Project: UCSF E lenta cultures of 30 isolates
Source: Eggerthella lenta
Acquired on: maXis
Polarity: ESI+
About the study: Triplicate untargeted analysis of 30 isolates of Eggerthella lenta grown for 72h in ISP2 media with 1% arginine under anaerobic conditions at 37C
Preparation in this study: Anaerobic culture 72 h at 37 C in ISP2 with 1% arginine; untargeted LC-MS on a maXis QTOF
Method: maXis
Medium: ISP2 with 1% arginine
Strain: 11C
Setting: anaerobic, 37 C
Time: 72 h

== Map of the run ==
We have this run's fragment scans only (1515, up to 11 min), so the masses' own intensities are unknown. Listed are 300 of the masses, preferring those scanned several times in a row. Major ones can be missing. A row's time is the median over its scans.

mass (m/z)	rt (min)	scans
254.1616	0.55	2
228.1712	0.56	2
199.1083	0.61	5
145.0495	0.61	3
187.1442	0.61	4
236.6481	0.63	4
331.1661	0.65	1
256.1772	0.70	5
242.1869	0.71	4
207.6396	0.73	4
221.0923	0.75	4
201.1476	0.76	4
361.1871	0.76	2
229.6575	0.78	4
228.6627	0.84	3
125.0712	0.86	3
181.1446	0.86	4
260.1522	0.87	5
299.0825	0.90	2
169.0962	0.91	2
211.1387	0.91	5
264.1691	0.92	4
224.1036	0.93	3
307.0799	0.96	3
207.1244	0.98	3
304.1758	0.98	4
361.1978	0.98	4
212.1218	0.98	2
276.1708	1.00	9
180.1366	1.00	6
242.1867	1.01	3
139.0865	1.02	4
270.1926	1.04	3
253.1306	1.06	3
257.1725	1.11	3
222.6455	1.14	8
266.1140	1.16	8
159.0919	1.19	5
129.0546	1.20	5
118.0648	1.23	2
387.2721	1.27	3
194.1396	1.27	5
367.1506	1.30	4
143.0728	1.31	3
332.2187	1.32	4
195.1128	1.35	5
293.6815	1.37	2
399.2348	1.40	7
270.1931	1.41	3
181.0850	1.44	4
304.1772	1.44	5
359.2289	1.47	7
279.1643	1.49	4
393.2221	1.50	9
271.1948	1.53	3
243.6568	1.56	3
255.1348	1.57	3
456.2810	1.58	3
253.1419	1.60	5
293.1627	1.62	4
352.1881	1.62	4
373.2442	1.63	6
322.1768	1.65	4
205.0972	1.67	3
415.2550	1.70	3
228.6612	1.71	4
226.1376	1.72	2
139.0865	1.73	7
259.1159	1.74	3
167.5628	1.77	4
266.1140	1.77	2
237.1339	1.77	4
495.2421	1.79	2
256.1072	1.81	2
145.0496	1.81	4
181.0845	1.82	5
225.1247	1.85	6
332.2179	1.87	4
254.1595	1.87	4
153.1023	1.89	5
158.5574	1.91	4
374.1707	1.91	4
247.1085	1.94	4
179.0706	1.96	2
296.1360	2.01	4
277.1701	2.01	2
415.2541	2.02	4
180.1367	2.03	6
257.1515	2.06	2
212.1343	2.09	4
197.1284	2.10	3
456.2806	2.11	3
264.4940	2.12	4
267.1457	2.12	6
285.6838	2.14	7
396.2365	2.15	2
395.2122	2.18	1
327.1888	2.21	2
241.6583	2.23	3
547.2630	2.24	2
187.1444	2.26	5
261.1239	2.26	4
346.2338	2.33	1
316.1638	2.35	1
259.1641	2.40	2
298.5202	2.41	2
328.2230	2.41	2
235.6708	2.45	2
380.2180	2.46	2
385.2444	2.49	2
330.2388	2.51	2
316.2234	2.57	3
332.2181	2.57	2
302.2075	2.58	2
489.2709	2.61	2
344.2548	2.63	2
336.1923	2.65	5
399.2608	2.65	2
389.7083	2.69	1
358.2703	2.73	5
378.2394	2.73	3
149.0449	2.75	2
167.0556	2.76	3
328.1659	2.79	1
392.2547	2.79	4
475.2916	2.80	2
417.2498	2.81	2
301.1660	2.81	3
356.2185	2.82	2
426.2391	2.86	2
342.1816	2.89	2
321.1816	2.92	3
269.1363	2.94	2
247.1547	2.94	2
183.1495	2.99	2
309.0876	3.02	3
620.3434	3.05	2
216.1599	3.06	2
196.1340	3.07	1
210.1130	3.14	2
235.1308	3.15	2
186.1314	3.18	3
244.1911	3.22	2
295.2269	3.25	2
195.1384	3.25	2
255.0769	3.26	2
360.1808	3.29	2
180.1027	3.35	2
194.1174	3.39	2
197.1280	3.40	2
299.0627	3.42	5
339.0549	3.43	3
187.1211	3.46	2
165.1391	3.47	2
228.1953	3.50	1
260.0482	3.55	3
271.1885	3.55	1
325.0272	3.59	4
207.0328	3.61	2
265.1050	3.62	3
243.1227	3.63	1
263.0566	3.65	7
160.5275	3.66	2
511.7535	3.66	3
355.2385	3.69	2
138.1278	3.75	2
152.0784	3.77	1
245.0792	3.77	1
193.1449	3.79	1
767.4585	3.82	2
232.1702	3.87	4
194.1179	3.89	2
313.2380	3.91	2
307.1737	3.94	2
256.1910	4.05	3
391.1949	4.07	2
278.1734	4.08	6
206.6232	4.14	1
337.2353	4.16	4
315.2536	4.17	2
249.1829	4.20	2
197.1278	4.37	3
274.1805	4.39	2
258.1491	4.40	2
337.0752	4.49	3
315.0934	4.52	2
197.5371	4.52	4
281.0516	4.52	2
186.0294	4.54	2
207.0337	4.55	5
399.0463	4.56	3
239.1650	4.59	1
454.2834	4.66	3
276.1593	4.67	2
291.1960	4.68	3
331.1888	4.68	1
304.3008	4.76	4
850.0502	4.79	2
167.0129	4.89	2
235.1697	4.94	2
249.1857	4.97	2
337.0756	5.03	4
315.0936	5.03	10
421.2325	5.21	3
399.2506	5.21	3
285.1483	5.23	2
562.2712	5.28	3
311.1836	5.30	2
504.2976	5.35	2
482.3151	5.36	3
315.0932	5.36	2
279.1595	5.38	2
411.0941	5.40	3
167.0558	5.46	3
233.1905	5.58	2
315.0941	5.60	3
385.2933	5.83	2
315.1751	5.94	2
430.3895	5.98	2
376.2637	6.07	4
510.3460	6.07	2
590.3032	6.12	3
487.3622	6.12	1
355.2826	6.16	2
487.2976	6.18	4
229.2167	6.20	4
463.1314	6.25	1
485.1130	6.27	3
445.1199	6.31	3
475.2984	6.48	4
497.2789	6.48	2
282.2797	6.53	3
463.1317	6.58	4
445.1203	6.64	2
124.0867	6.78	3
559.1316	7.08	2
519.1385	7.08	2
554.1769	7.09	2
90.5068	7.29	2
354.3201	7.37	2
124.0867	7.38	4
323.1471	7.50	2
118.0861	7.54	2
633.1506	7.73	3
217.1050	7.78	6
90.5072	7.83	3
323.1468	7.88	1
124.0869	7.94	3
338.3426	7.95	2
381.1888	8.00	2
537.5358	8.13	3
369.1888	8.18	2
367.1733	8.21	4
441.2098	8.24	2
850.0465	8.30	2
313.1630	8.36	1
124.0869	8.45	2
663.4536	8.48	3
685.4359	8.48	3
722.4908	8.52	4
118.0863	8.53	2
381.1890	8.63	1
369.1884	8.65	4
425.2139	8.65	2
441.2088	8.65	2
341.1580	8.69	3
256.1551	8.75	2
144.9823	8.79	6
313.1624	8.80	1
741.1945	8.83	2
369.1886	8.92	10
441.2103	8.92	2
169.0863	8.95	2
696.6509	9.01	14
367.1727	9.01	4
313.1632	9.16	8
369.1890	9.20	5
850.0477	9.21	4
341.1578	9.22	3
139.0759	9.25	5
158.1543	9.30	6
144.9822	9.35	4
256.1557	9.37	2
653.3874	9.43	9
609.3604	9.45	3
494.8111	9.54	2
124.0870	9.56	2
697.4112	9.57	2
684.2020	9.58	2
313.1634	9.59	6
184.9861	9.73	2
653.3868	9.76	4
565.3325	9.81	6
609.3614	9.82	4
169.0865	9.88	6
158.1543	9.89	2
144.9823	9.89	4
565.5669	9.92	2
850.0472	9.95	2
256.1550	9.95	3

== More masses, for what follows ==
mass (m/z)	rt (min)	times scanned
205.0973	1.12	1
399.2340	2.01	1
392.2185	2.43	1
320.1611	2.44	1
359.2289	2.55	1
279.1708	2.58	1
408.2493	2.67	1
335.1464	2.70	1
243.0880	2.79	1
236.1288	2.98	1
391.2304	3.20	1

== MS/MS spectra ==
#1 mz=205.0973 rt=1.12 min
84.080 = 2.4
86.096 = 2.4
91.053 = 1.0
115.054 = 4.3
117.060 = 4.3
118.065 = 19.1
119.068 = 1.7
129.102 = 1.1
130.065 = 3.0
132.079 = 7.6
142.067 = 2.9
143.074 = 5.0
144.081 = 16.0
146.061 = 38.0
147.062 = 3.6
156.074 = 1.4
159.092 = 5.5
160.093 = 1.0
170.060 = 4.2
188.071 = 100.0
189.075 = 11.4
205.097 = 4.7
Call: C11H12N2O2, seen as [M+H]+. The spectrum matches Tryptophan, NC(Cc1c[nH]c2ccccc12)C(=O)O (MSI level 2). The isomer O=C(O)CNCc1c[nH]c2ccccc12 fits about as well. Class: Organoheterocyclic compounds > Indoles and derivatives.
Peaks: 115.054 C9H7+ loss of C2H6N2O2; 118.065 C8H8N+ loss of C3H5NO2; 130.065 C9H8N+ loss of C2H5NO2; 144.081 C10H10N+ loss of CH3NO2; 146.061 C9H8NO+ loss of C2H5NO; 159.092 C10H11N2+ loss of CH2O2; 170.060 C11H8NO+ loss of H2O + NH3; 188.071 C11H10NO2+ loss of NH3; 205.097 precursor

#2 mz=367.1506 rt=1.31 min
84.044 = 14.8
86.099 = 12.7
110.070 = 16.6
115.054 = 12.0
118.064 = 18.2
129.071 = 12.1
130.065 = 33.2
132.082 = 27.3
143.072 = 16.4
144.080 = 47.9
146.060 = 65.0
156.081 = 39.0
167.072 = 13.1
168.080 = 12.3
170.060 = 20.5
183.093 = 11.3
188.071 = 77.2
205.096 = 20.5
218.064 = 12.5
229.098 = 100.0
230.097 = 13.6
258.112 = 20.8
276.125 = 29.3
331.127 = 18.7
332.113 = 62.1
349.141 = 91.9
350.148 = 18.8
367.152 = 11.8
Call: Likely 1-beta-D-Glucopyranosyl-L-tryptophan, NC(Cc1cn(C2OC(CO)C(O)C(O)C2O)c2ccccc12)C(=O)O or a close isomer (C17H22N2O7, [M+H]+).
Peaks: 84.044 C4H6NO+; 115.054 C9H7+; 130.065 C9H8N+; 144.080 C10H10N+; 146.060 C9H8NO+; 156.081 C11H10N+; 168.080 C12H10N+ loss of C5H13NO7; 170.060 C11H8NO+ loss of C6H15NO6; 183.093 C12H11N2+ loss of C5H12O7; 188.071 C11H10NO2+ loss of C6H13NO5; 229.098 C13H13N2O2+ loss of C4H10O5; 258.112 C15H16NO3+ loss of C2H7NO4; 276.125 C15H18NO4+ loss of C2H5NO3; 332.113 C17H18NO6+ loss of H2O + NH3; 349.141 C17H21N2O6+ loss of H2O; 350.148 C17H22N2O6+•; 367.152 precursor

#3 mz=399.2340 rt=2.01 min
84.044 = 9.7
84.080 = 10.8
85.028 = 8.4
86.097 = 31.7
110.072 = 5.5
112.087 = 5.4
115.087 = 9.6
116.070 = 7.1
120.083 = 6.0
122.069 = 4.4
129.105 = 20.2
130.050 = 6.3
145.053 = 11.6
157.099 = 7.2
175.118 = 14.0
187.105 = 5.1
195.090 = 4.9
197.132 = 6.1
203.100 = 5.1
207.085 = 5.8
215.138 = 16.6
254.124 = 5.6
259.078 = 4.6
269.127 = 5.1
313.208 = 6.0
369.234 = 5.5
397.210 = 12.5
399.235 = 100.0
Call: [M+H]+ of C17H30N6O5; a weak lead is CC(C)CC(NC(=O)C1CCC(=O)N1)C(=O)NC(CCCN=C(N)N)C(=O)O or something close to it. A better scan would help confirm this.
Candidates for C17H30N6O5 [M+H]+, with the chance of each: CC(C)CC(NC(=O)C1CCC(=O)N1)C(=O)NC(CCCN=C(N)N)C(=O)O (21%); Pyroglutamylisoleucylarginine, CCC(C)C(NC(=O)C1CCC(=O)N1)C(=O)NC(CCCN=C(N)N)C(=O)O (12%); other (67%)
Peaks: 85.028 C4H5O2+; 86.097 C5H12N+; 110.072 C5H8N3+; 112.087 C5H10N3+; 115.087 C5H11N2O+; 116.070 C5H10NO2+; 130.050 C5H8NO3+; 145.053 C9H7NO+•; 195.090 C10H13NO3+•; 254.124 C10H16N5O3+ loss of C7H15NO2; 259.078 C7H11N6O5+ loss of C10H20; 399.235 precursor

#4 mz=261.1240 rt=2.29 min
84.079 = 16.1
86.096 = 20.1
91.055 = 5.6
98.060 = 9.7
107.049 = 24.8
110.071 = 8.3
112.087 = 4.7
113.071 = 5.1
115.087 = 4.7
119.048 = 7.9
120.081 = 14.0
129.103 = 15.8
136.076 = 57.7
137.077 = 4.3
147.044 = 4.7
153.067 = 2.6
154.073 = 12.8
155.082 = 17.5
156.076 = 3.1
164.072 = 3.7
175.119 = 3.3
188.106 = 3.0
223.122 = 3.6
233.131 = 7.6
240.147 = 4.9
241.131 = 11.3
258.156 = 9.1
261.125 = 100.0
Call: [M+H]+ of C14H16N2O3: cyclo(tyrosyl-prolyl), O=C1NC(Cc2ccc(O)cc2)C(=O)N2CCCC12, or an isomer much like it. Likely class: Carboxylic acids and derivatives.
Peaks: 86.096 C5H12N+ loss of C9H5NO3; 91.055 C7H7+ loss of C7H10N2O3; 98.060 C5H8NO+ loss of C9H9NO2; 107.049 C7H7O+ loss of C7H10N2O2; 113.071 C5H9N2O+ loss of C9H8O2; 115.087 C5H11N2O+ loss of C9H6O2; 120.081 C8H10N+ loss of C6H7NO3; 129.103 C6H13N2O+ loss of C8H4O2; 136.076 C8H10NO+ loss of C6H7NO2; 147.044 C9H7O2+ loss of C5H10N2O; 153.067 C7H9N2O2+ loss of C7H8O; 154.073 C7H10N2O2+•; 155.082 C7H11N2O2+ loss of C7H6O; 164.072 C9H10NO2+ loss of C5H7NO; 188.106 C12H14NO+ loss of C2H3NO2; 261.125 precursor

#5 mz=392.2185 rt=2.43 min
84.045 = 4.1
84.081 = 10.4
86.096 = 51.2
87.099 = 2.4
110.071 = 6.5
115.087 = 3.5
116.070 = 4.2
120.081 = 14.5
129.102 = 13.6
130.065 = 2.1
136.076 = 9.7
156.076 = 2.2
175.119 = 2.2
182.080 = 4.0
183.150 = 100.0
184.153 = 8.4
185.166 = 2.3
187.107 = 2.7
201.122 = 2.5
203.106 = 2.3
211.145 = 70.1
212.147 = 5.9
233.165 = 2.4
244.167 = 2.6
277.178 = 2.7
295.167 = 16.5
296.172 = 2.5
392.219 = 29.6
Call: [M+H]+ of C20H29N3O5; a weak lead is Pro-Leu-Tyr, CC(C)CC(NC(=O)C1CCCN1)C(=O)NC(Cc1ccc(O)cc1)C(=O)O or something close to it.
Candidates for C20H29N3O5 [M+H]+, with the chance of each: Pro-Leu-Tyr, CC(C)CC(NC(=O)C1CCCN1)C(=O)NC(Cc1ccc(O)cc1)C(=O)O (13%); Pro-Ile-Tyr, CCC(C)C(NC(=O)C1CCCN1)C(=O)NC(Cc1ccc(O)cc1)C(=O)O (7%); other (80%)
Peaks: 84.045 C4H6NO+; 84.081 C5H10N+; 86.096 C5H12N+; 110.071 C5H8N3+; 116.070 C5H10NO2+; 120.081 C8H10N+; 129.102 C6H13N2O+; 136.076 C8H10NO+; 183.150 C10H19N2O+; 211.145 C11H19N2O2+ loss of C9H11NO3; 295.167 C15H23N2O4+ loss of C5H7NO; 392.219 precursor

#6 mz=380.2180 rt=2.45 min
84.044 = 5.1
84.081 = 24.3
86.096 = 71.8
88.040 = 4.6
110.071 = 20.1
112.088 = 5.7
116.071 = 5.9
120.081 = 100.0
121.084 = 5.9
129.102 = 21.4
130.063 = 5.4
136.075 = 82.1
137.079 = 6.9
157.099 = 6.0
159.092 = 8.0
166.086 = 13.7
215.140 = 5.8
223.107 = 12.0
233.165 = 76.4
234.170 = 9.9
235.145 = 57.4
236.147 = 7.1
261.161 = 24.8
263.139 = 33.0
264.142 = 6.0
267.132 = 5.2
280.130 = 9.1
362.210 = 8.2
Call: [M+H]+ of C19H29N3O5; a weak lead is Leu-Phe-Thr, CC(C)CC(N)C(=O)NC(Cc1ccccc1)C(=O)NC(C(=O)O)C(C)O or something close to it.
Candidates for C19H29N3O5 [M+H]+, with the chance of each: Leu-Phe-Thr, CC(C)CC(N)C(=O)NC(Cc1ccccc1)C(=O)NC(C(=O)O)C(C)O (10%); other (90%)
Peaks: 84.044 C4H6NO+; 84.081 C5H10N+; 86.096 C5H12N+; 88.040 C3H6NO2+; 110.071 C5H8N3+; 116.071 C5H10NO2+; 120.081 C8H10N+; 129.102 C6H13N2O+; 136.075 C8H10NO+; 159.092 C10H11N2+; 166.086 C9H12NO2+; 215.140 C10H19N2O3+ loss of C9H11NO2; 223.107 C11H15N2O3+ loss of C8H15NO2; 233.165 C14H21N2O+ loss of C5H9NO4; 235.145 C13H19N2O2+ loss of C6H11NO3; 261.161 C15H21N2O2+ loss of C4H9NO3; 263.139 C14H19N2O3+ loss of C5H11NO2; 280.130 C13H18N3O4+ loss of C6H12O; 362.210 C19H28N3O4+ loss of H2O

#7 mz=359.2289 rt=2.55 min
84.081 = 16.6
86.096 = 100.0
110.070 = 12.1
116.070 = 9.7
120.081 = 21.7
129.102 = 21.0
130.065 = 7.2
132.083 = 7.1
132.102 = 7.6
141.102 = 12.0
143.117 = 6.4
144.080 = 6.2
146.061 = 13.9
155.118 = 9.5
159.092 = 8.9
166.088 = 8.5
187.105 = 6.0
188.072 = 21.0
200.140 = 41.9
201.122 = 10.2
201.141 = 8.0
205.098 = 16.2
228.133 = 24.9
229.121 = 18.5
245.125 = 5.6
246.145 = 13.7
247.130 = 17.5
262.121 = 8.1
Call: [M+H]+ of C16H30N4O5; a weak lead is Leu-Asn-Ile, CCC(C)C(NC(=O)C(CC(N)=O)NC(=O)C(N)CC(C)C)C(=O)O or something close to it.
Peaks: 84.081 C5H10N+; 86.096 C5H12N+; 120.081 C8H10N+; 129.102 C6H13N2O+; 130.065 C9H8N+; 132.102 C6H14NO2+; 141.102 C7H13N2O+; 143.117 C7H15N2O+; 144.080 C10H10N+; 146.061 C9H8NO+; 155.118 C8H15N2O+; 159.092 C10H11N2+; 188.072 C11H10NO2+; 200.140 C9H18N3O2+ loss of C7H13NO3; 228.133 C10H18N3O3+ loss of C6H13NO2; 229.121 C13H15N3O+•; 245.125 C9H17N4O4+ loss of C7H14O; 246.145 C10H20N3O4+ loss of C6H11NO; 247.130 C10H19N2O5+ loss of C6H12N2

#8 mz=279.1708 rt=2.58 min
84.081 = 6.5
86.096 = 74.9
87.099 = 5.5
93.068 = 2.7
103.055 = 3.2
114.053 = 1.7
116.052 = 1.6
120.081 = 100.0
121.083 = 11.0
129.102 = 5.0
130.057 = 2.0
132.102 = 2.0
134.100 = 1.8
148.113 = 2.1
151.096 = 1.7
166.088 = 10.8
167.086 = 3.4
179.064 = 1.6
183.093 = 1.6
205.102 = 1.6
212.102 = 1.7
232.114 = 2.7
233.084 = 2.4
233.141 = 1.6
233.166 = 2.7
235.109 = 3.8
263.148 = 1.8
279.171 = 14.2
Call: Tentative: H-Leu-Phe-OH (C15H22N2O3, [M+H]+), CC(C)CC(N)C(=O)NC(Cc1ccccc1)C(=O)O, or a close isomer. The spectrum does not separate it from H-Phe-Leu-OH (CC(C)CC(NC(=O)C(N)Cc1ccccc1)C(=O)O). Class: Carboxylic acids and derivatives.
Peaks: 84.081 C5H10N+ loss of C10H13NO3; 86.096 C5H12N+ loss of C10H11NO3; 103.055 C8H7+ loss of C7H16N2O3; 120.081 C8H10N+ loss of C7H13NO3; 279.171 precursor

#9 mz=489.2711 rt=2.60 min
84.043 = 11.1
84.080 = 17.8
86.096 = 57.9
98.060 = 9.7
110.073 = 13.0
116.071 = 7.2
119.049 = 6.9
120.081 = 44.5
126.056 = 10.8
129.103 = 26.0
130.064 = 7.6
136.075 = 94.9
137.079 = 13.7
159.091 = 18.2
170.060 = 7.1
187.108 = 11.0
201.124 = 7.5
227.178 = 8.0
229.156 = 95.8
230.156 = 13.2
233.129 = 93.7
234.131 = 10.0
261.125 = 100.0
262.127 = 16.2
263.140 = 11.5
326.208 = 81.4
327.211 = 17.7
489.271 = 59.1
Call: [M+H]+ of C25H36N4O6; a weak lead is CC(C)CC(N)C(=O)N1CCCC1C(=O)NC(Cc1ccc(O)cc1)C(=O)N1CCCC1C(=O)O or something close to it. Likely class: Polypeptides.
Peaks: 86.096 C5H12N+; 98.060 C5H8NO+; 116.071 C5H10NO2+; 119.049 C8H7O+; 120.081 C8H10N+; 126.056 C6H8NO2+; 129.103 C6H13N2O+; 136.075 C8H10NO+; 170.060 C11H8NO+; 187.108 C8H15N2O3+; 201.124 C9H17N2O3+; 229.156 C11H21N2O3+; 233.129 C13H17N2O2+; 261.125 C14H17N2O3+; 263.140 C14H19N2O3+; 326.208 C16H28N3O4+ loss of C9H9NO2; 489.271 precursor

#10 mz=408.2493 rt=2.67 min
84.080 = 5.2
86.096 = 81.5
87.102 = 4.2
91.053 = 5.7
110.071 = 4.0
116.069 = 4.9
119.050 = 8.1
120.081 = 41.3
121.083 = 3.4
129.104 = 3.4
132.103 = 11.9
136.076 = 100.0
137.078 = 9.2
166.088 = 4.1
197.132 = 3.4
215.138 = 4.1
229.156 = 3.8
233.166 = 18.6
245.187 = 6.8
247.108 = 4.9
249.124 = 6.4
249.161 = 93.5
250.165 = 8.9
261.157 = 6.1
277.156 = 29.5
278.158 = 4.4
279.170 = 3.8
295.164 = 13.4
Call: [M+H]+ of C21H33N3O5; a weak lead is Tyr-Leu-Ile, CCC(C)C(NC(=O)C(CC(C)C)NC(=O)C(N)Cc1ccc(O)cc1)C(=O)O or something close to it.
Peaks: 84.080 C5H10N+; 86.096 C5H12N+; 119.050 C8H7O+; 120.081 C8H10N+; 132.103 C6H14NO2+; 136.076 C8H10NO+; 233.166 C14H21N2O+ loss of C7H13NO4; 245.187 C12H25N2O3+ loss of C9H9NO2; 247.108 C13H15N2O3+ loss of C8H19NO2; 249.124 C13H17N2O3+ loss of C8H17NO2; 249.161 C14H21N2O2+ loss of C7H13NO3; 277.156 C15H21N2O3+ loss of C6H13NO2; 295.164 C15H23N2O4+ loss of C6H11NO

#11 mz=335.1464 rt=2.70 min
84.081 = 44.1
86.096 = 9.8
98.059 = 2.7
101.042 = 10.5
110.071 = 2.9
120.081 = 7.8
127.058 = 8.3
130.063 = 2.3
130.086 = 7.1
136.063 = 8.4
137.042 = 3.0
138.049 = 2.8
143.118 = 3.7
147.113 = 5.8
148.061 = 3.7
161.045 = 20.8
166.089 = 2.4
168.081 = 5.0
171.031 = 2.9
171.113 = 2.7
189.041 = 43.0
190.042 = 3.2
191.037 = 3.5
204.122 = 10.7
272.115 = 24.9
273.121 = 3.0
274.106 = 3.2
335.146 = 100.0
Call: [M+H]+ of C14H26N2O3S2; best candidate, uncertain: Lipoyllysine, NC(CCCCNC(=O)CCCCC1CCSS1)C(=O)O. Likely class: Dithiolanes.
Candidates for C14H26N2O3S2 [M+H]+, with the chance of each: Lipoyllysine, NC(CCCCNC(=O)CCCCC1CCSS1)C(=O)O (57%); other (43%)
Peaks: 84.081 C5H10N+; 86.096 C5H12N+; 101.042 C5H9S+; 120.081 C8H10N+; 127.058 C7H11S+; 130.086 C6H12NO2+; 136.063 C7H8N2O+•; 137.042 C8H9S+; 143.118 C7H15N2O+ loss of C7H12O2S2; 147.113 C6H15N2O2+ loss of C8H12OS2; 161.045 C7H13S2+ loss of C7H14N2O3; 168.081 C12H10N+; 171.031 C8H11S2+ loss of C6H16N2O3; 171.113 C8H15N2O2+ loss of C6H12OS2; 189.041 C8H13OS2+ loss of C6H14N2O2; 272.115 C13H22NOS2+ loss of CH5NO2; 335.146 precursor

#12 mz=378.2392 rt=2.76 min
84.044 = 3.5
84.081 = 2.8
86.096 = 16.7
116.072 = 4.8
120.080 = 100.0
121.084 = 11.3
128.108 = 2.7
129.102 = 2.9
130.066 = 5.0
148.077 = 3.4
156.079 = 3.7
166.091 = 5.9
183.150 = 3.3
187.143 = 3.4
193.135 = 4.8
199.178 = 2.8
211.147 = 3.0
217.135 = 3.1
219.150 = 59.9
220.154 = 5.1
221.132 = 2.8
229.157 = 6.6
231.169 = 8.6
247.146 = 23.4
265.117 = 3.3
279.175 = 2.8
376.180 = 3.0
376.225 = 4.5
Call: [M+H]+ of C20H31N3O4; a weak lead is Phe-Leu-Val, CC(C)CC(NC(=O)C(N)Cc1ccccc1)C(=O)NC(C(=O)O)C(C)C or something close to it.
Peaks: 86.096 C5H12N+; 116.072 C5H10NO2+; 120.080 C8H10N+; 193.135 C11H17N2O+ loss of C9H15NO3; 219.150 C13H19N2O+ loss of C7H13NO3; 247.146 C14H19N2O2+ loss of C6H13NO2

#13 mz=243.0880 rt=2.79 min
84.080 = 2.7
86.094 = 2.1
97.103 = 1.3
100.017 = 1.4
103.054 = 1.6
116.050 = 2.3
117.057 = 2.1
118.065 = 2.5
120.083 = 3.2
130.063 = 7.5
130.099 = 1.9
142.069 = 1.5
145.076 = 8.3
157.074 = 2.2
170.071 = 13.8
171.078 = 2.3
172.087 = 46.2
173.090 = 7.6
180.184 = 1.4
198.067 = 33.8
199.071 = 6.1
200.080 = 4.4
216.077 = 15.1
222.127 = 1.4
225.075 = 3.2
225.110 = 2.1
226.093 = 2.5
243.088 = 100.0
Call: [M+H]+ of C12H10N4O2. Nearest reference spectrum lumichrome, [nH]1c(=O)[nH]c2nc3cc(C)c(C)cc3nc2c1=O; the fit is partial, so an isomer is as likely. Class: Organoheterocyclic compounds > Pteridines and derivatives.
Peaks: 103.054 C8H7+ loss of C4H4N4O2; 118.065 C8H8N+ loss of C4H3N3O2; 145.076 C9H9N2+ loss of C3H2N2O2; 170.071 C10H8N3+ loss of C2H3NO2; 172.087 C10H10N3+ loss of C2HNO2; 198.067 C11H8N3O+ loss of CH3NO; 216.077 C11H10N3O2+ loss of HCN; 243.088 precursor

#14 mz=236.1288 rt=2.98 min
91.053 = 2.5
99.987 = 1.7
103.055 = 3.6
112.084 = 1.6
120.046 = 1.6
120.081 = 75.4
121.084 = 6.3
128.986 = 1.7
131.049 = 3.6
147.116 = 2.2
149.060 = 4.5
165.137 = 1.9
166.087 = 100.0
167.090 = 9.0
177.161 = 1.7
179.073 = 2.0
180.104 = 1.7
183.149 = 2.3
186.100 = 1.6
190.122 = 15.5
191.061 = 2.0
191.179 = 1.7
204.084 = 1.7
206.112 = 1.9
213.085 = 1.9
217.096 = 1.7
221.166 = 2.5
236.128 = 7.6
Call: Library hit: Phe-C4:0; C13H17NO3; [M+H]+; CCCC(=O)NC(Cc1ccccc1)C(=O)O.
Peaks: 91.053 C7H7+ benzyl/tropylium; 103.055 C8H7+ loss of C5H11NO3; 120.081 C8H10N+ phenylalanine immonium; 131.049 C9H7O+ loss of C4H11NO2; 149.060 C9H9O2+ loss of C4H9NO; 166.087 C9H12NO2+ loss of C4H6O; 190.122 C12H16NO+ loss of CH2O2; 236.128 precursor

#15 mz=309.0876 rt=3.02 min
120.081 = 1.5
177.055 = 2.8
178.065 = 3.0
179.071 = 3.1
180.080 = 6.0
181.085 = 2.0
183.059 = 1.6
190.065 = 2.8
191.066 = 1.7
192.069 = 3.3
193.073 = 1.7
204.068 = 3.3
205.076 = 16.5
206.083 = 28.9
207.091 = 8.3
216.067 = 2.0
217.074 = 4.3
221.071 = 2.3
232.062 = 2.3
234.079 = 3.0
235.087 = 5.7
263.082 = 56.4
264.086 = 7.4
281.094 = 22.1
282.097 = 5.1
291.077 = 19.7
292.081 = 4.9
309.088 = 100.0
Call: Likely Flazin, O=C(O)c1cc2c([nH]c3ccccc32)c(-c2ccc(CO)o2)n1 (C17H12N2O4, [M+H]+). Likely class: Harmala alkaloids.
Candidates for C17H12N2O4 [M+H]+, with the chance of each: Flazin, O=C(O)c1cc2c([nH]c3ccccc32)c(-c2ccc(CO)o2)n1 (79%); other (21%)
Peaks: 177.055 C10H9O3+ loss of C7H4N2O; 178.065 C13H8N+ loss of C4H5NO4; 180.080 C13H10N+ loss of C4H3NO4; 190.065 C14H8N+ loss of C3H5NO4; 205.076 C14H9N2+ loss of C3H4O4; 206.083 C14H10N2+•; 221.071 C14H9N2O+ loss of C3H4O3; 232.062 C12H10NO4+ loss of C5H3N; 235.087 C15H11N2O+ loss of C2H2O3; 263.082 C16H11N2O2+ loss of CH2O2; 281.094 C16H13N2O3+ loss of CO; 291.077 C17H11N2O3+ loss of H2O; 309.088 precursor

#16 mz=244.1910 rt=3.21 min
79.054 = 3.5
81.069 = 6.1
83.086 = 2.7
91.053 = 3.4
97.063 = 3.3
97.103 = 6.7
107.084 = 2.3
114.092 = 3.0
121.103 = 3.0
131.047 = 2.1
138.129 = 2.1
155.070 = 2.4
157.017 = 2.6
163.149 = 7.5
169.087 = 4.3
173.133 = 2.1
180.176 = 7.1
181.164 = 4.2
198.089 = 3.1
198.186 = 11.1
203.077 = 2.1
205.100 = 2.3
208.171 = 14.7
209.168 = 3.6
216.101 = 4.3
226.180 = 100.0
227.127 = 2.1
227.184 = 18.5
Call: [M+H]+ of C13H25NO3; a weak lead is N-Undecanoylglycine, CCCCCCCCCCC(=O)NCC(=O)O or something close to it. A better scan would help confirm this.
Candidates for C13H25NO3 [M+H]+, with the chance of each: N-Undecanoylglycine, CCCCCCCCCCC(=O)NCC(=O)O (47%); other (53%)
Peaks: 81.069 C6H9+ loss of C7H17NO3; 163.149 C12H19+; 180.176 C12H22N+ loss of CH2O2 + H2O; 198.186 C12H24NO+ loss of CH2O2; 226.180 C13H24NO2+ loss of H2O

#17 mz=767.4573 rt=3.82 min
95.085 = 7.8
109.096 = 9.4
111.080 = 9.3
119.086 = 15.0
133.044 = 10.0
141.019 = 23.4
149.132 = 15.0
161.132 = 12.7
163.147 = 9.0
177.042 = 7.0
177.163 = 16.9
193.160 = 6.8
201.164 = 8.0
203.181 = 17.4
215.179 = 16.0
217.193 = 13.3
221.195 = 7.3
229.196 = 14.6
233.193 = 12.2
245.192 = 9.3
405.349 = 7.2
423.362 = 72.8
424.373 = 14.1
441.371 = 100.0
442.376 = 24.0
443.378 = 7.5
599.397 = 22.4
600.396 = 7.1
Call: Likely Soyasaponin IV, CC1(C)CC(O)C2(C)CCC3(C)C(=CCC4C5(C)CCC(OC6OC(C(=O)O)C(O)C(O)C6OC6OCC(O)C(O)C6O)C(C)(CO)C5CCC43C)C2C1 or a close isomer (C41H66O13, [M+H]+).
Candidates for C41H66O13 [M+H]+, with the chance of each: Soyasaponin IV, CC1(C)CC(O)C2(C)CCC3(C)C(=CCC4C5(C)CCC(OC6OC(C(=O)O)C(O)C(O)C6OC6OCC(O)C(O)C6O)C(C)(CO)C5CCC43C)C2C1 (30%); CC1(C)CC(O)C2(C)CCC3(C)C(=CCC4C5(C)CCC(OC6OC(C(=O)O)C(O)C(O)C6OC6OC(CO)C(O)C6O)C(C)(CO)C5CCC43C)C2C1 (5%); other (65%)
Peaks: 95.085 C7H11+; 119.086 C9H11+; 141.019 C6H5O4+; 161.132 C12H17+; 193.160 C13H21O+; 201.164 C15H21+; 203.181 C15H23+; 215.179 C16H23+; 229.196 C17H25+; 245.192 C17H25O+; 423.362 C30H47O+; 424.373 C30H48O+•; 441.371 C30H49O2+; 599.397 C36H55O7+ loss of C5H12O6

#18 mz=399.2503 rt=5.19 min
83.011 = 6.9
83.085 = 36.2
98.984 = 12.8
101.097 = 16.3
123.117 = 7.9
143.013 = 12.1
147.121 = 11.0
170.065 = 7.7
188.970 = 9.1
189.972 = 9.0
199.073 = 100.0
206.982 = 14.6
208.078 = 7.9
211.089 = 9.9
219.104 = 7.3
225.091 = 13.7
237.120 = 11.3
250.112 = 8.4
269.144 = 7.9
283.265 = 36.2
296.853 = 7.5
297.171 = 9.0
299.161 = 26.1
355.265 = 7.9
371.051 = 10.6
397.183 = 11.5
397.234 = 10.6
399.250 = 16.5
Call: [M+H]+ of C18H39O7P; best candidate, uncertain: Tri(butoxyethyl)phosphate, CCCCOCCOP(=O)(OCCOCCCC)OCCOCCCC. Likely class: Organic phosphoric acids and derivatives.
Candidates for C18H39O7P [M+H]+, with the chance of each: Tri(butoxyethyl)phosphate, CCCCOCCOP(=O)(OCCOCCCC)OCCOCCCC (58%); tris[1-(2-methylpropoxy)ethyl] phosphate, CC(C)COC(C)OP(=O)(OC(C)OCC(C)C)OC(C)OCC(C)C (9%); tris[2-(2-methylpropoxy)ethyl] phosphate, CC(C)COCCOP(=O)(OCCOCC(C)C)OCCOCC(C)C (5%); other (28%)
Peaks: 83.085 C6H11+; 98.984 H4O4P+; 101.097 C6H13O+; 123.117 C9H15+; 199.073 C6H16O5P+; 299.161 C12H28O6P+ loss of C6H12O; 399.250 precursor

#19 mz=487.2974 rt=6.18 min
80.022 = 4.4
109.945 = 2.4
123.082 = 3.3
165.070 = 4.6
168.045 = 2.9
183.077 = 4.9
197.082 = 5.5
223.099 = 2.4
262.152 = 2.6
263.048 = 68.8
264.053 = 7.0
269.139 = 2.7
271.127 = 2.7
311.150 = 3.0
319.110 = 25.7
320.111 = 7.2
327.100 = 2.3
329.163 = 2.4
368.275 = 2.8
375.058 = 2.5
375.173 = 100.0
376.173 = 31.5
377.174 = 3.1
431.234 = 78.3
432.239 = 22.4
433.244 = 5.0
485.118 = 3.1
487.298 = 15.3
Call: [M+H]+ of C29H43O4P; best candidate, uncertain: CC(C)(C)c1cc2c(c(C(C)(C)C)c1)OP(=O)(O)Oc1c(cc(C(C)(C)C)cc1C(C)(C)C)C2. Likely class: Organic phosphoric acids and derivatives.
Candidates for C29H43O4P [M+H]+, with the chance of each: CC(C)(C)c1cc2c(c(C(C)(C)C)c1)OP(=O)(O)Oc1c(cc(C(C)(C)C)cc1C(C)(C)C)C2 (55%); COP1(=O)Oc2c(cc(C(C)(C)C)cc2C(C)(C)C)-c2cc(C(C)(C)C)cc(C(C)(C)C)c2O1 (3%); CC(C)(C)c1cc(C(C)(C)C)c2cc1Cc1cc(c(C(C)(C)C)cc1C(C)(C)C)OP(=O)(O)O2 (3%); other (39%)
Peaks: 165.070 C13H9+; 263.048 C13H12O4P+; 319.110 C17H20O4P+ loss of C12H24; 375.173 C21H28O4P+ loss of C8H16; 431.234 C25H36O4P+ loss of C4H8; 487.298 precursor

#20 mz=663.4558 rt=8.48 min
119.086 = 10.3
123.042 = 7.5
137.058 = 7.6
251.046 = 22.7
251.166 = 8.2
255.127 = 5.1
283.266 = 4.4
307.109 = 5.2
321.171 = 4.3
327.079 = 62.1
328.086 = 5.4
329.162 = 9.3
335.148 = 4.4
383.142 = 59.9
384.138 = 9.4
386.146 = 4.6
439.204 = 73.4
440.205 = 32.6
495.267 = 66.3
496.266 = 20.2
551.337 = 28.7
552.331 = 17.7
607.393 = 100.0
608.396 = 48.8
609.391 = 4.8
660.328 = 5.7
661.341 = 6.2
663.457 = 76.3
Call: C42H63O4P, [M+H]+: Tris(2,4-di-tert-butylphenyl)phosphate or an isomer (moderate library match). CC(C)(C)c1ccc(OP(=O)(Oc2ccc(C(C)(C)C)cc2C(C)(C)C)Oc2ccc(C(C)(C)C)cc2C(C)(C)C)c(C(C)(C)C)c1. Belongs to Organic acids and derivatives / Organic phosphoric acids and derivatives.
Peaks: 383.142 C22H24O4P+; 439.204 C26H32O4P+; 495.267 C30H40O4P+ loss of C12H24; 607.393 C38H56O4P+ loss of C4H8; 663.457 precursor

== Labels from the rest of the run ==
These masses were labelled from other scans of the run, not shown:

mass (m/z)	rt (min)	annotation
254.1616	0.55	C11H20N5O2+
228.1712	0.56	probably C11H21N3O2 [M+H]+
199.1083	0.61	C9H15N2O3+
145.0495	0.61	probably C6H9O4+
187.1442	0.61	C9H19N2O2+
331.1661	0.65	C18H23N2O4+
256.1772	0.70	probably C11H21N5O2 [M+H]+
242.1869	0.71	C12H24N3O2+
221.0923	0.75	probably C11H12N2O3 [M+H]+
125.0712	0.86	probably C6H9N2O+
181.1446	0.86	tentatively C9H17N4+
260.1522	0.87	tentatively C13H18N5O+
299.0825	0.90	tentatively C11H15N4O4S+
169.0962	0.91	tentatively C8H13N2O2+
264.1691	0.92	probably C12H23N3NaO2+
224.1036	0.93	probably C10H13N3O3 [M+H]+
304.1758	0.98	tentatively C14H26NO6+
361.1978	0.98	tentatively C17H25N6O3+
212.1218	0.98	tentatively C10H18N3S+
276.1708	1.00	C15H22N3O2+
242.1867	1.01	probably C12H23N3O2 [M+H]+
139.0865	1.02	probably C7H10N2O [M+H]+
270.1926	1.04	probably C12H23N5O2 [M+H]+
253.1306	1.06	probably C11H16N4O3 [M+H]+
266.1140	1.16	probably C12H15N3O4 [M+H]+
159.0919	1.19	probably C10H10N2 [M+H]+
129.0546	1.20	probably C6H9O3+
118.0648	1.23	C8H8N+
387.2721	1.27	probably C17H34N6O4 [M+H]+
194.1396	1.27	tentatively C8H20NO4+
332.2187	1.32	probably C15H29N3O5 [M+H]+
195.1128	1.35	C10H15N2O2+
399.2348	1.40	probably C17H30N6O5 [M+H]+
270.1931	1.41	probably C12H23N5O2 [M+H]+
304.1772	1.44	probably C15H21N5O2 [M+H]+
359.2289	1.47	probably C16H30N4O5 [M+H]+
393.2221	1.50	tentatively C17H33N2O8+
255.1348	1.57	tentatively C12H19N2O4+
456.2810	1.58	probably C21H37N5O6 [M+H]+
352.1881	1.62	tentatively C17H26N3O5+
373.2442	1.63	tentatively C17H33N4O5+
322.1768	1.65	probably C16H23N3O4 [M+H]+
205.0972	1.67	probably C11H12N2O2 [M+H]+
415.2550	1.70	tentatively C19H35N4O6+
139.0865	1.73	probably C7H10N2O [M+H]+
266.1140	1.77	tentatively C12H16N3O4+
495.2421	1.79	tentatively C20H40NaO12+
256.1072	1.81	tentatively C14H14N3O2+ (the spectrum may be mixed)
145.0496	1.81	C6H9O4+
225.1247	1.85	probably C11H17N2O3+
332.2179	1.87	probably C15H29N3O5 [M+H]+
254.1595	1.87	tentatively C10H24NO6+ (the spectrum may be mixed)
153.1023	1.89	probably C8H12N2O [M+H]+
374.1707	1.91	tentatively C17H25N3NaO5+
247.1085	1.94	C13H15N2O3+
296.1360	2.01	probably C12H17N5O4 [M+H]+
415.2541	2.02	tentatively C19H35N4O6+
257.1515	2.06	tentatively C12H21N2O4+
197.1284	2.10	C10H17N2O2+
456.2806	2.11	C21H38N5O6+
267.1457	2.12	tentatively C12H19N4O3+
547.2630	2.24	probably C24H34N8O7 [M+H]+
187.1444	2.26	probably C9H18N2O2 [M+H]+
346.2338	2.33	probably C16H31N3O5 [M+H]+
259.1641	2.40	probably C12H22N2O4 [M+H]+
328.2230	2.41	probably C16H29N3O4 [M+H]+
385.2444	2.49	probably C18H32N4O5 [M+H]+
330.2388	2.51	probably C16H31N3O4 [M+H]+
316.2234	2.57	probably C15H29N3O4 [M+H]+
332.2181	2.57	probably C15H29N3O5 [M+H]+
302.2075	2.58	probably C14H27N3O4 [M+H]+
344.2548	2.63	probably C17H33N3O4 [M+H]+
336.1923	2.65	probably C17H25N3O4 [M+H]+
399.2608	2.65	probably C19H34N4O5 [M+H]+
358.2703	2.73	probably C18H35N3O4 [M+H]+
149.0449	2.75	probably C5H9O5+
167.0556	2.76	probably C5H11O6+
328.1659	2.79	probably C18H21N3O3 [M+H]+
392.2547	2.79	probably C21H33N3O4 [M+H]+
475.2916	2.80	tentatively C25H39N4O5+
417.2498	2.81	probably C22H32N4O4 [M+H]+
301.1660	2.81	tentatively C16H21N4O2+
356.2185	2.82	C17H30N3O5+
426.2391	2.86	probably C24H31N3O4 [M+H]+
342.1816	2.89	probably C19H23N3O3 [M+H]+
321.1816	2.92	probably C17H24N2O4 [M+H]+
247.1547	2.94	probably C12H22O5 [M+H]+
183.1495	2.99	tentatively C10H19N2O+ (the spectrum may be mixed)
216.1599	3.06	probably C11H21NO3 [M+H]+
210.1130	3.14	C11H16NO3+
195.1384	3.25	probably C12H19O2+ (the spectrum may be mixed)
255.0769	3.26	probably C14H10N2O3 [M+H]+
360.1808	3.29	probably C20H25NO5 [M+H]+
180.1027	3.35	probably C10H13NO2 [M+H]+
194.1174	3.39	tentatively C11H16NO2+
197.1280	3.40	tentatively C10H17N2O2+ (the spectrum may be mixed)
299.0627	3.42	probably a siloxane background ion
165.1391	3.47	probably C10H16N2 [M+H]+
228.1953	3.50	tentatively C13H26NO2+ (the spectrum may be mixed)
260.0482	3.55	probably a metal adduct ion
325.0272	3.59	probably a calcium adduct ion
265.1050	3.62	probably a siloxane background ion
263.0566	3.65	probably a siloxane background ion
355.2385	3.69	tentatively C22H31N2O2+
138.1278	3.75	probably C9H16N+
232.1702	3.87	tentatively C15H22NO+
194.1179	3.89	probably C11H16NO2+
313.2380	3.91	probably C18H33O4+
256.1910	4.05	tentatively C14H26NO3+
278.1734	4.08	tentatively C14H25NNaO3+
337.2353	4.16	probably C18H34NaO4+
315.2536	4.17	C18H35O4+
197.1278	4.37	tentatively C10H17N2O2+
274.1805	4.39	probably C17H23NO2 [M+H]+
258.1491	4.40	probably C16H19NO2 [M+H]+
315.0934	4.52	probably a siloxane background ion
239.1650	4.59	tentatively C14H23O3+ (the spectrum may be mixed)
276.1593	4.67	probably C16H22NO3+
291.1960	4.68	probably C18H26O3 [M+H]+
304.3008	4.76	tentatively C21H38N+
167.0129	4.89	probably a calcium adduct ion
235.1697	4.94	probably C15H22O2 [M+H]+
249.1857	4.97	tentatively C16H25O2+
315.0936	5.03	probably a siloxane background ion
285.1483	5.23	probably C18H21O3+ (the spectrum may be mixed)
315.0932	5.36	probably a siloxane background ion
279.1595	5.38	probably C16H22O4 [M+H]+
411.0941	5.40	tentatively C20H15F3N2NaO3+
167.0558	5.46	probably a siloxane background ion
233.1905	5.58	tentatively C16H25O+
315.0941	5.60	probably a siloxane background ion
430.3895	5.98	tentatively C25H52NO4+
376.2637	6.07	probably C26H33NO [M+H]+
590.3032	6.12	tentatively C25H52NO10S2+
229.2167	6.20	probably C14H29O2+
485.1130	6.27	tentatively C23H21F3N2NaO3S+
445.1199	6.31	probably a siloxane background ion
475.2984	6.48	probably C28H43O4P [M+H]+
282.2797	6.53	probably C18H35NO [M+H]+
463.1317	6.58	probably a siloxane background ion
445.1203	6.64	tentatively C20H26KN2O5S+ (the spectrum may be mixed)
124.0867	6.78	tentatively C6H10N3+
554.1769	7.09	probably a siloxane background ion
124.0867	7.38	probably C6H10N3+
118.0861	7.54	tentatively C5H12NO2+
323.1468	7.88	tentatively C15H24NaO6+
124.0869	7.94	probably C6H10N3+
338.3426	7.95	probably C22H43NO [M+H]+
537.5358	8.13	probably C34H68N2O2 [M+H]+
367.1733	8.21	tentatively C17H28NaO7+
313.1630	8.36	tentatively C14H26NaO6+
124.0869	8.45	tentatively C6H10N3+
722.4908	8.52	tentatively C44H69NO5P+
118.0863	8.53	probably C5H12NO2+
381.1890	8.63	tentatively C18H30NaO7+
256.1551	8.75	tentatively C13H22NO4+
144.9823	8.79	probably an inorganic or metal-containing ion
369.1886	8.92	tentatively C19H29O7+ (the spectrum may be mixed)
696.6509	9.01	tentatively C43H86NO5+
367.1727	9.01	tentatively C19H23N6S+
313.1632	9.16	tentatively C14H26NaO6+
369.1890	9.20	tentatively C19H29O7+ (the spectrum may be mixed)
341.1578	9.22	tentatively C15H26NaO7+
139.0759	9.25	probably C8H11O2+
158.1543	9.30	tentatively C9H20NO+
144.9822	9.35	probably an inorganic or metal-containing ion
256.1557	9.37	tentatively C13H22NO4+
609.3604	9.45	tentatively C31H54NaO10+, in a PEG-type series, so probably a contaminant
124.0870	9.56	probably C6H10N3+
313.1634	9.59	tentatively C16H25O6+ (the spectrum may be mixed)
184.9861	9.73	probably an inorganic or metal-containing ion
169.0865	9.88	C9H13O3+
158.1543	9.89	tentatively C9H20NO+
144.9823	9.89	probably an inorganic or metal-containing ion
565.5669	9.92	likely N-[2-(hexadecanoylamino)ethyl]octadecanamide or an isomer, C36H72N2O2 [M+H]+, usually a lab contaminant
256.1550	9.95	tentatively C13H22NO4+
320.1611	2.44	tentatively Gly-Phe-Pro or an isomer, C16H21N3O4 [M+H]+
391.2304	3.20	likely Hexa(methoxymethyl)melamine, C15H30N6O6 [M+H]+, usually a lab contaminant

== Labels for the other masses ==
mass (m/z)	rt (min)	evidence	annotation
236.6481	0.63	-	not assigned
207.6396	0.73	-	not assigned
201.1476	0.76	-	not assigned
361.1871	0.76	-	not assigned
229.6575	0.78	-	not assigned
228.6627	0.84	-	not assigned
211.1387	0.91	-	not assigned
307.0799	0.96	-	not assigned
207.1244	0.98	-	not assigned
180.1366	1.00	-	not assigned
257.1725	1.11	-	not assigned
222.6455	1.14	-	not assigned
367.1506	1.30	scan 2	likely 1-beta-D-Glucopyranosyl-L-tryptophan or an isomer, C17H22N2O7 [M+H]+
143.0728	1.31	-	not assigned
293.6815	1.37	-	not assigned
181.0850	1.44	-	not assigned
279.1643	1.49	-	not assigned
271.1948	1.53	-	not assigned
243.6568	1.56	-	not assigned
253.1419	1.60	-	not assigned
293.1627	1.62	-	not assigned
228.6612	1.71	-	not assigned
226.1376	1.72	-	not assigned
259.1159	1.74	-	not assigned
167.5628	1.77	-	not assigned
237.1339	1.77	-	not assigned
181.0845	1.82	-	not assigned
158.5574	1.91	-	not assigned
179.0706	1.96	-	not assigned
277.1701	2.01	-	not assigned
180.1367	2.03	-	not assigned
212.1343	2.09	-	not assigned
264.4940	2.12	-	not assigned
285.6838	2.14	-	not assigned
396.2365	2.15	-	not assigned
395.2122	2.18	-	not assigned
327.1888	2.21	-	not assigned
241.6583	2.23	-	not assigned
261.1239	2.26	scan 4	cyclo(tyrosyl-prolyl) or an isomer, C14H16N2O3 [M+H]+
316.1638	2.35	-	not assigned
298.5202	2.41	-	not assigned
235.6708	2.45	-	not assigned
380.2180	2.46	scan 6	tentatively Leu-Phe-Thr or an isomer, C19H29N3O5 [M+H]+
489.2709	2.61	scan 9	tentatively CC(C)CC(N)C(=O)N1CCCC1C(=O)NC(Cc1ccc(O)cc1)C(=O)N1CCCC1C(=O)O or an isomer, C25H36N4O6 [M+H]+
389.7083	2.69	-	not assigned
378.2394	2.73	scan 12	tentatively Phe-Leu-Val or an isomer, C20H31N3O4 [M+H]+
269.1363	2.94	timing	probably [M+Na]+ of the molecule that gives 247.1547 (C12H22O5)
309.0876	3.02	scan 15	likely Flazin, C17H12N2O4 [M+H]+
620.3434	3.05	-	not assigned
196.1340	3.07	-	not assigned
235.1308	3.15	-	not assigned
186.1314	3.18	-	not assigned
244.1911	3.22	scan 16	tentatively N-Undecanoylglycine or an isomer, C13H25NO3 [M+H]+
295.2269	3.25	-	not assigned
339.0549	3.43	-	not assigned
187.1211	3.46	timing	probably [M+Na]+ of the molecule that gives 165.1391 (C10H16N2)
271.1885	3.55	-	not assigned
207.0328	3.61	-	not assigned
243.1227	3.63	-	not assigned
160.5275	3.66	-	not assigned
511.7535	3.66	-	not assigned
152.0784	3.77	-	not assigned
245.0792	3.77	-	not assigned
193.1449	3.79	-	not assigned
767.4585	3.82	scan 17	likely Soyasaponin IV or an isomer, C41H66O13 [M+H]+
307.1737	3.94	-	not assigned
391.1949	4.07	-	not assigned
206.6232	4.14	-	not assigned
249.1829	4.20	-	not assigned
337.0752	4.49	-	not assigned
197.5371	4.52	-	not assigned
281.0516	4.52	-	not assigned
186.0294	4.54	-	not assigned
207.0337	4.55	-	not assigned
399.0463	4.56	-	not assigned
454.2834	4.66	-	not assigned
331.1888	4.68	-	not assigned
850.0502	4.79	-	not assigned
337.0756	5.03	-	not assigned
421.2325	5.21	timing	probably [M+Na]+ of the molecule that gives 399.2506 (tentatively Tri(butoxyethyl)phosphate), usually a lab contaminant
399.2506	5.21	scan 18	tentatively Tri(butoxyethyl)phosphate, C18H39O7P [M+H]+, usually a lab contaminant
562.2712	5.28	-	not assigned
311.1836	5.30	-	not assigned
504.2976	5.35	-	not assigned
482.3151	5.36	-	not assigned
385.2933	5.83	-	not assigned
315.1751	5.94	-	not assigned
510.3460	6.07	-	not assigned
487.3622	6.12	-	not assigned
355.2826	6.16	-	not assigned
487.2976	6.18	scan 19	tentatively CC(C)(C)c1cc2c(c(C(C)(C)C)c1)OP(=O)(O)Oc1c(cc(C(C)(C)C)cc1C(C)(C)C)C2, C29H43O4P [M+H]+, usually a lab contaminant
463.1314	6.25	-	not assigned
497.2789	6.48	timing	probably [M+Na]+ of the molecule that gives 475.2984 (C28H43O4P)
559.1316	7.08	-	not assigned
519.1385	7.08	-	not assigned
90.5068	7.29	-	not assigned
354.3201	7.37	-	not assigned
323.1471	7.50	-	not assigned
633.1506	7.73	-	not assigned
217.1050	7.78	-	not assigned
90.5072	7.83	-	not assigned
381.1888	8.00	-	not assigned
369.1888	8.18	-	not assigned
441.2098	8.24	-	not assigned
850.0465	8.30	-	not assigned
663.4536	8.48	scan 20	tentatively Tris(2,4-di-tert-butylphenyl)phosphate or an isomer, C42H63O4P [M+H]+, usually a lab contaminant
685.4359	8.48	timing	probably [M+Na]+ of the molecule that gives 663.4536 (tentatively Tris(2,4-di-tert-butylphenyl)phosphate or an isomer), usually a lab contaminant
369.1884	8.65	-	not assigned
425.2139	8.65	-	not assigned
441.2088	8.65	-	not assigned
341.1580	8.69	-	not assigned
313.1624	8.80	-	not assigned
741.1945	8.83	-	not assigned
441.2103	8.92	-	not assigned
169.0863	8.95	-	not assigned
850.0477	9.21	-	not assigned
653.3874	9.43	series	likely a PEG-type polymer or detergent, in a series 44.026 Da apart in neutral mass
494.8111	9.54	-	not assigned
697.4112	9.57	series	likely a PEG-type polymer or detergent, in a series 44.026 Da apart in neutral mass
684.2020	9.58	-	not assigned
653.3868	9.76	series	likely a PEG-type polymer or detergent, in a series 44.026 Da apart in neutral mass
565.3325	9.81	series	likely a PEG-type polymer or detergent, in a series 44.026 Da apart in neutral mass
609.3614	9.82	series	likely a PEG-type polymer or detergent, in a series 44.026 Da apart in neutral mass
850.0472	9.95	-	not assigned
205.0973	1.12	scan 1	putatively Tryptophan or an isomer, C11H12N2O2 [M+H]+
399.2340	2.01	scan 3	tentatively CC(C)CC(NC(=O)C1CCC(=O)N1)C(=O)NC(CCCN=C(N)N)C(=O)O or an isomer, C17H30N6O5 [M+H]+
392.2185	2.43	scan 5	tentatively Pro-Leu-Tyr or an isomer, C20H29N3O5 [M+H]+
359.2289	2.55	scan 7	tentatively Leu-Asn-Ile or an isomer, C16H30N4O5 [M+H]+
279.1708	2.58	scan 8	tentatively H-Leu-Phe-OH or an isomer, C15H22N2O3 [M+H]+
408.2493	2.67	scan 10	tentatively Tyr-Leu-Ile or an isomer, C21H33N3O5 [M+H]+
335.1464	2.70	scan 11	tentatively Lipoyllysine, C14H26N2O3S2 [M+H]+
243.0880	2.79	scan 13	tentatively lumichrome or an isomer, C12H10N4O2 [M+H]+
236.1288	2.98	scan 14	putatively Phe-C4:0, C13H17NO3 [M+H]+

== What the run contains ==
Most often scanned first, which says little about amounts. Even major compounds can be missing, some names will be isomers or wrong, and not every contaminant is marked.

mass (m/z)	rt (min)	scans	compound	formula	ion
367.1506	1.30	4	likely 1-beta-D-Glucopyranosyl-L-tryptophan or an isomer	C17H22N2O7	[M+H]+
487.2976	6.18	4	tentatively CC(C)(C)c1cc2c(c(C(C)(C)C)c1)OP(=O)(O)Oc1c(cc(C(C)(C)C)cc1C(C)(C)C)C2, usually a lab contaminant	C29H43O4P	[M+H]+
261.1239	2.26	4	cyclo(tyrosyl-prolyl) or an isomer	C14H16N2O3	[M+H]+
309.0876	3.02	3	likely Flazin	C17H12N2O4	[M+H]+
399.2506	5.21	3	tentatively Tri(butoxyethyl)phosphate, usually a lab contaminant	C18H39O7P	[M+H]+
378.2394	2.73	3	tentatively Phe-Leu-Val or an isomer	C20H31N3O4	[M+H]+
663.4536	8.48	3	tentatively Tris(2,4-di-tert-butylphenyl)phosphate or an isomer, usually a lab contaminant	C42H63O4P	[M+H]+
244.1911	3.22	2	tentatively N-Undecanoylglycine or an isomer	C13H25NO3	[M+H]+
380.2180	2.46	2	tentatively Leu-Phe-Thr or an isomer	C19H29N3O5	[M+H]+
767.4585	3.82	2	likely Soyasaponin IV or an isomer	C41H66O13	[M+H]+
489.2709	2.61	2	tentatively CC(C)CC(N)C(=O)N1CCCC1C(=O)NC(Cc1ccc(O)cc1)C(=O)N1CCCC1C(=O)O or an isomer	C25H36N4O6	[M+H]+
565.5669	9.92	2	likely N-[2-(hexadecanoylamino)ethyl]octadecanamide or an isomer, usually a lab contaminant	C36H72N2O2	[M+H]+
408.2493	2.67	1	tentatively Tyr-Leu-Ile or an isomer	C21H33N3O5	[M+H]+
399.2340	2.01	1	tentatively CC(C)CC(NC(=O)C1CCC(=O)N1)C(=O)NC(CCCN=C(N)N)C(=O)O or an isomer	C17H30N6O5	[M+H]+
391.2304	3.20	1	likely Hexa(methoxymethyl)melamine, usually a lab contaminant	C15H30N6O6	[M+H]+
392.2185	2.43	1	tentatively Pro-Leu-Tyr or an isomer	C20H29N3O5	[M+H]+
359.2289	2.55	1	tentatively Leu-Asn-Ile or an isomer	C16H30N4O5	[M+H]+
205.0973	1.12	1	putatively Tryptophan or an isomer	C11H12N2O2	[M+H]+
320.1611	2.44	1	tentatively Gly-Phe-Pro or an isomer	C16H21N3O4	[M+H]+
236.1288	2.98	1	putatively Phe-C4:0	C13H17NO3	[M+H]+
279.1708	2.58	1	tentatively H-Leu-Phe-OH or an isomer	C15H22N2O3	[M+H]+
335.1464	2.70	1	tentatively Lipoyllysine	C14H26N2O3S2	[M+H]+
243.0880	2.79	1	tentatively lumichrome or an isomer	C12H10N4O2	[M+H]+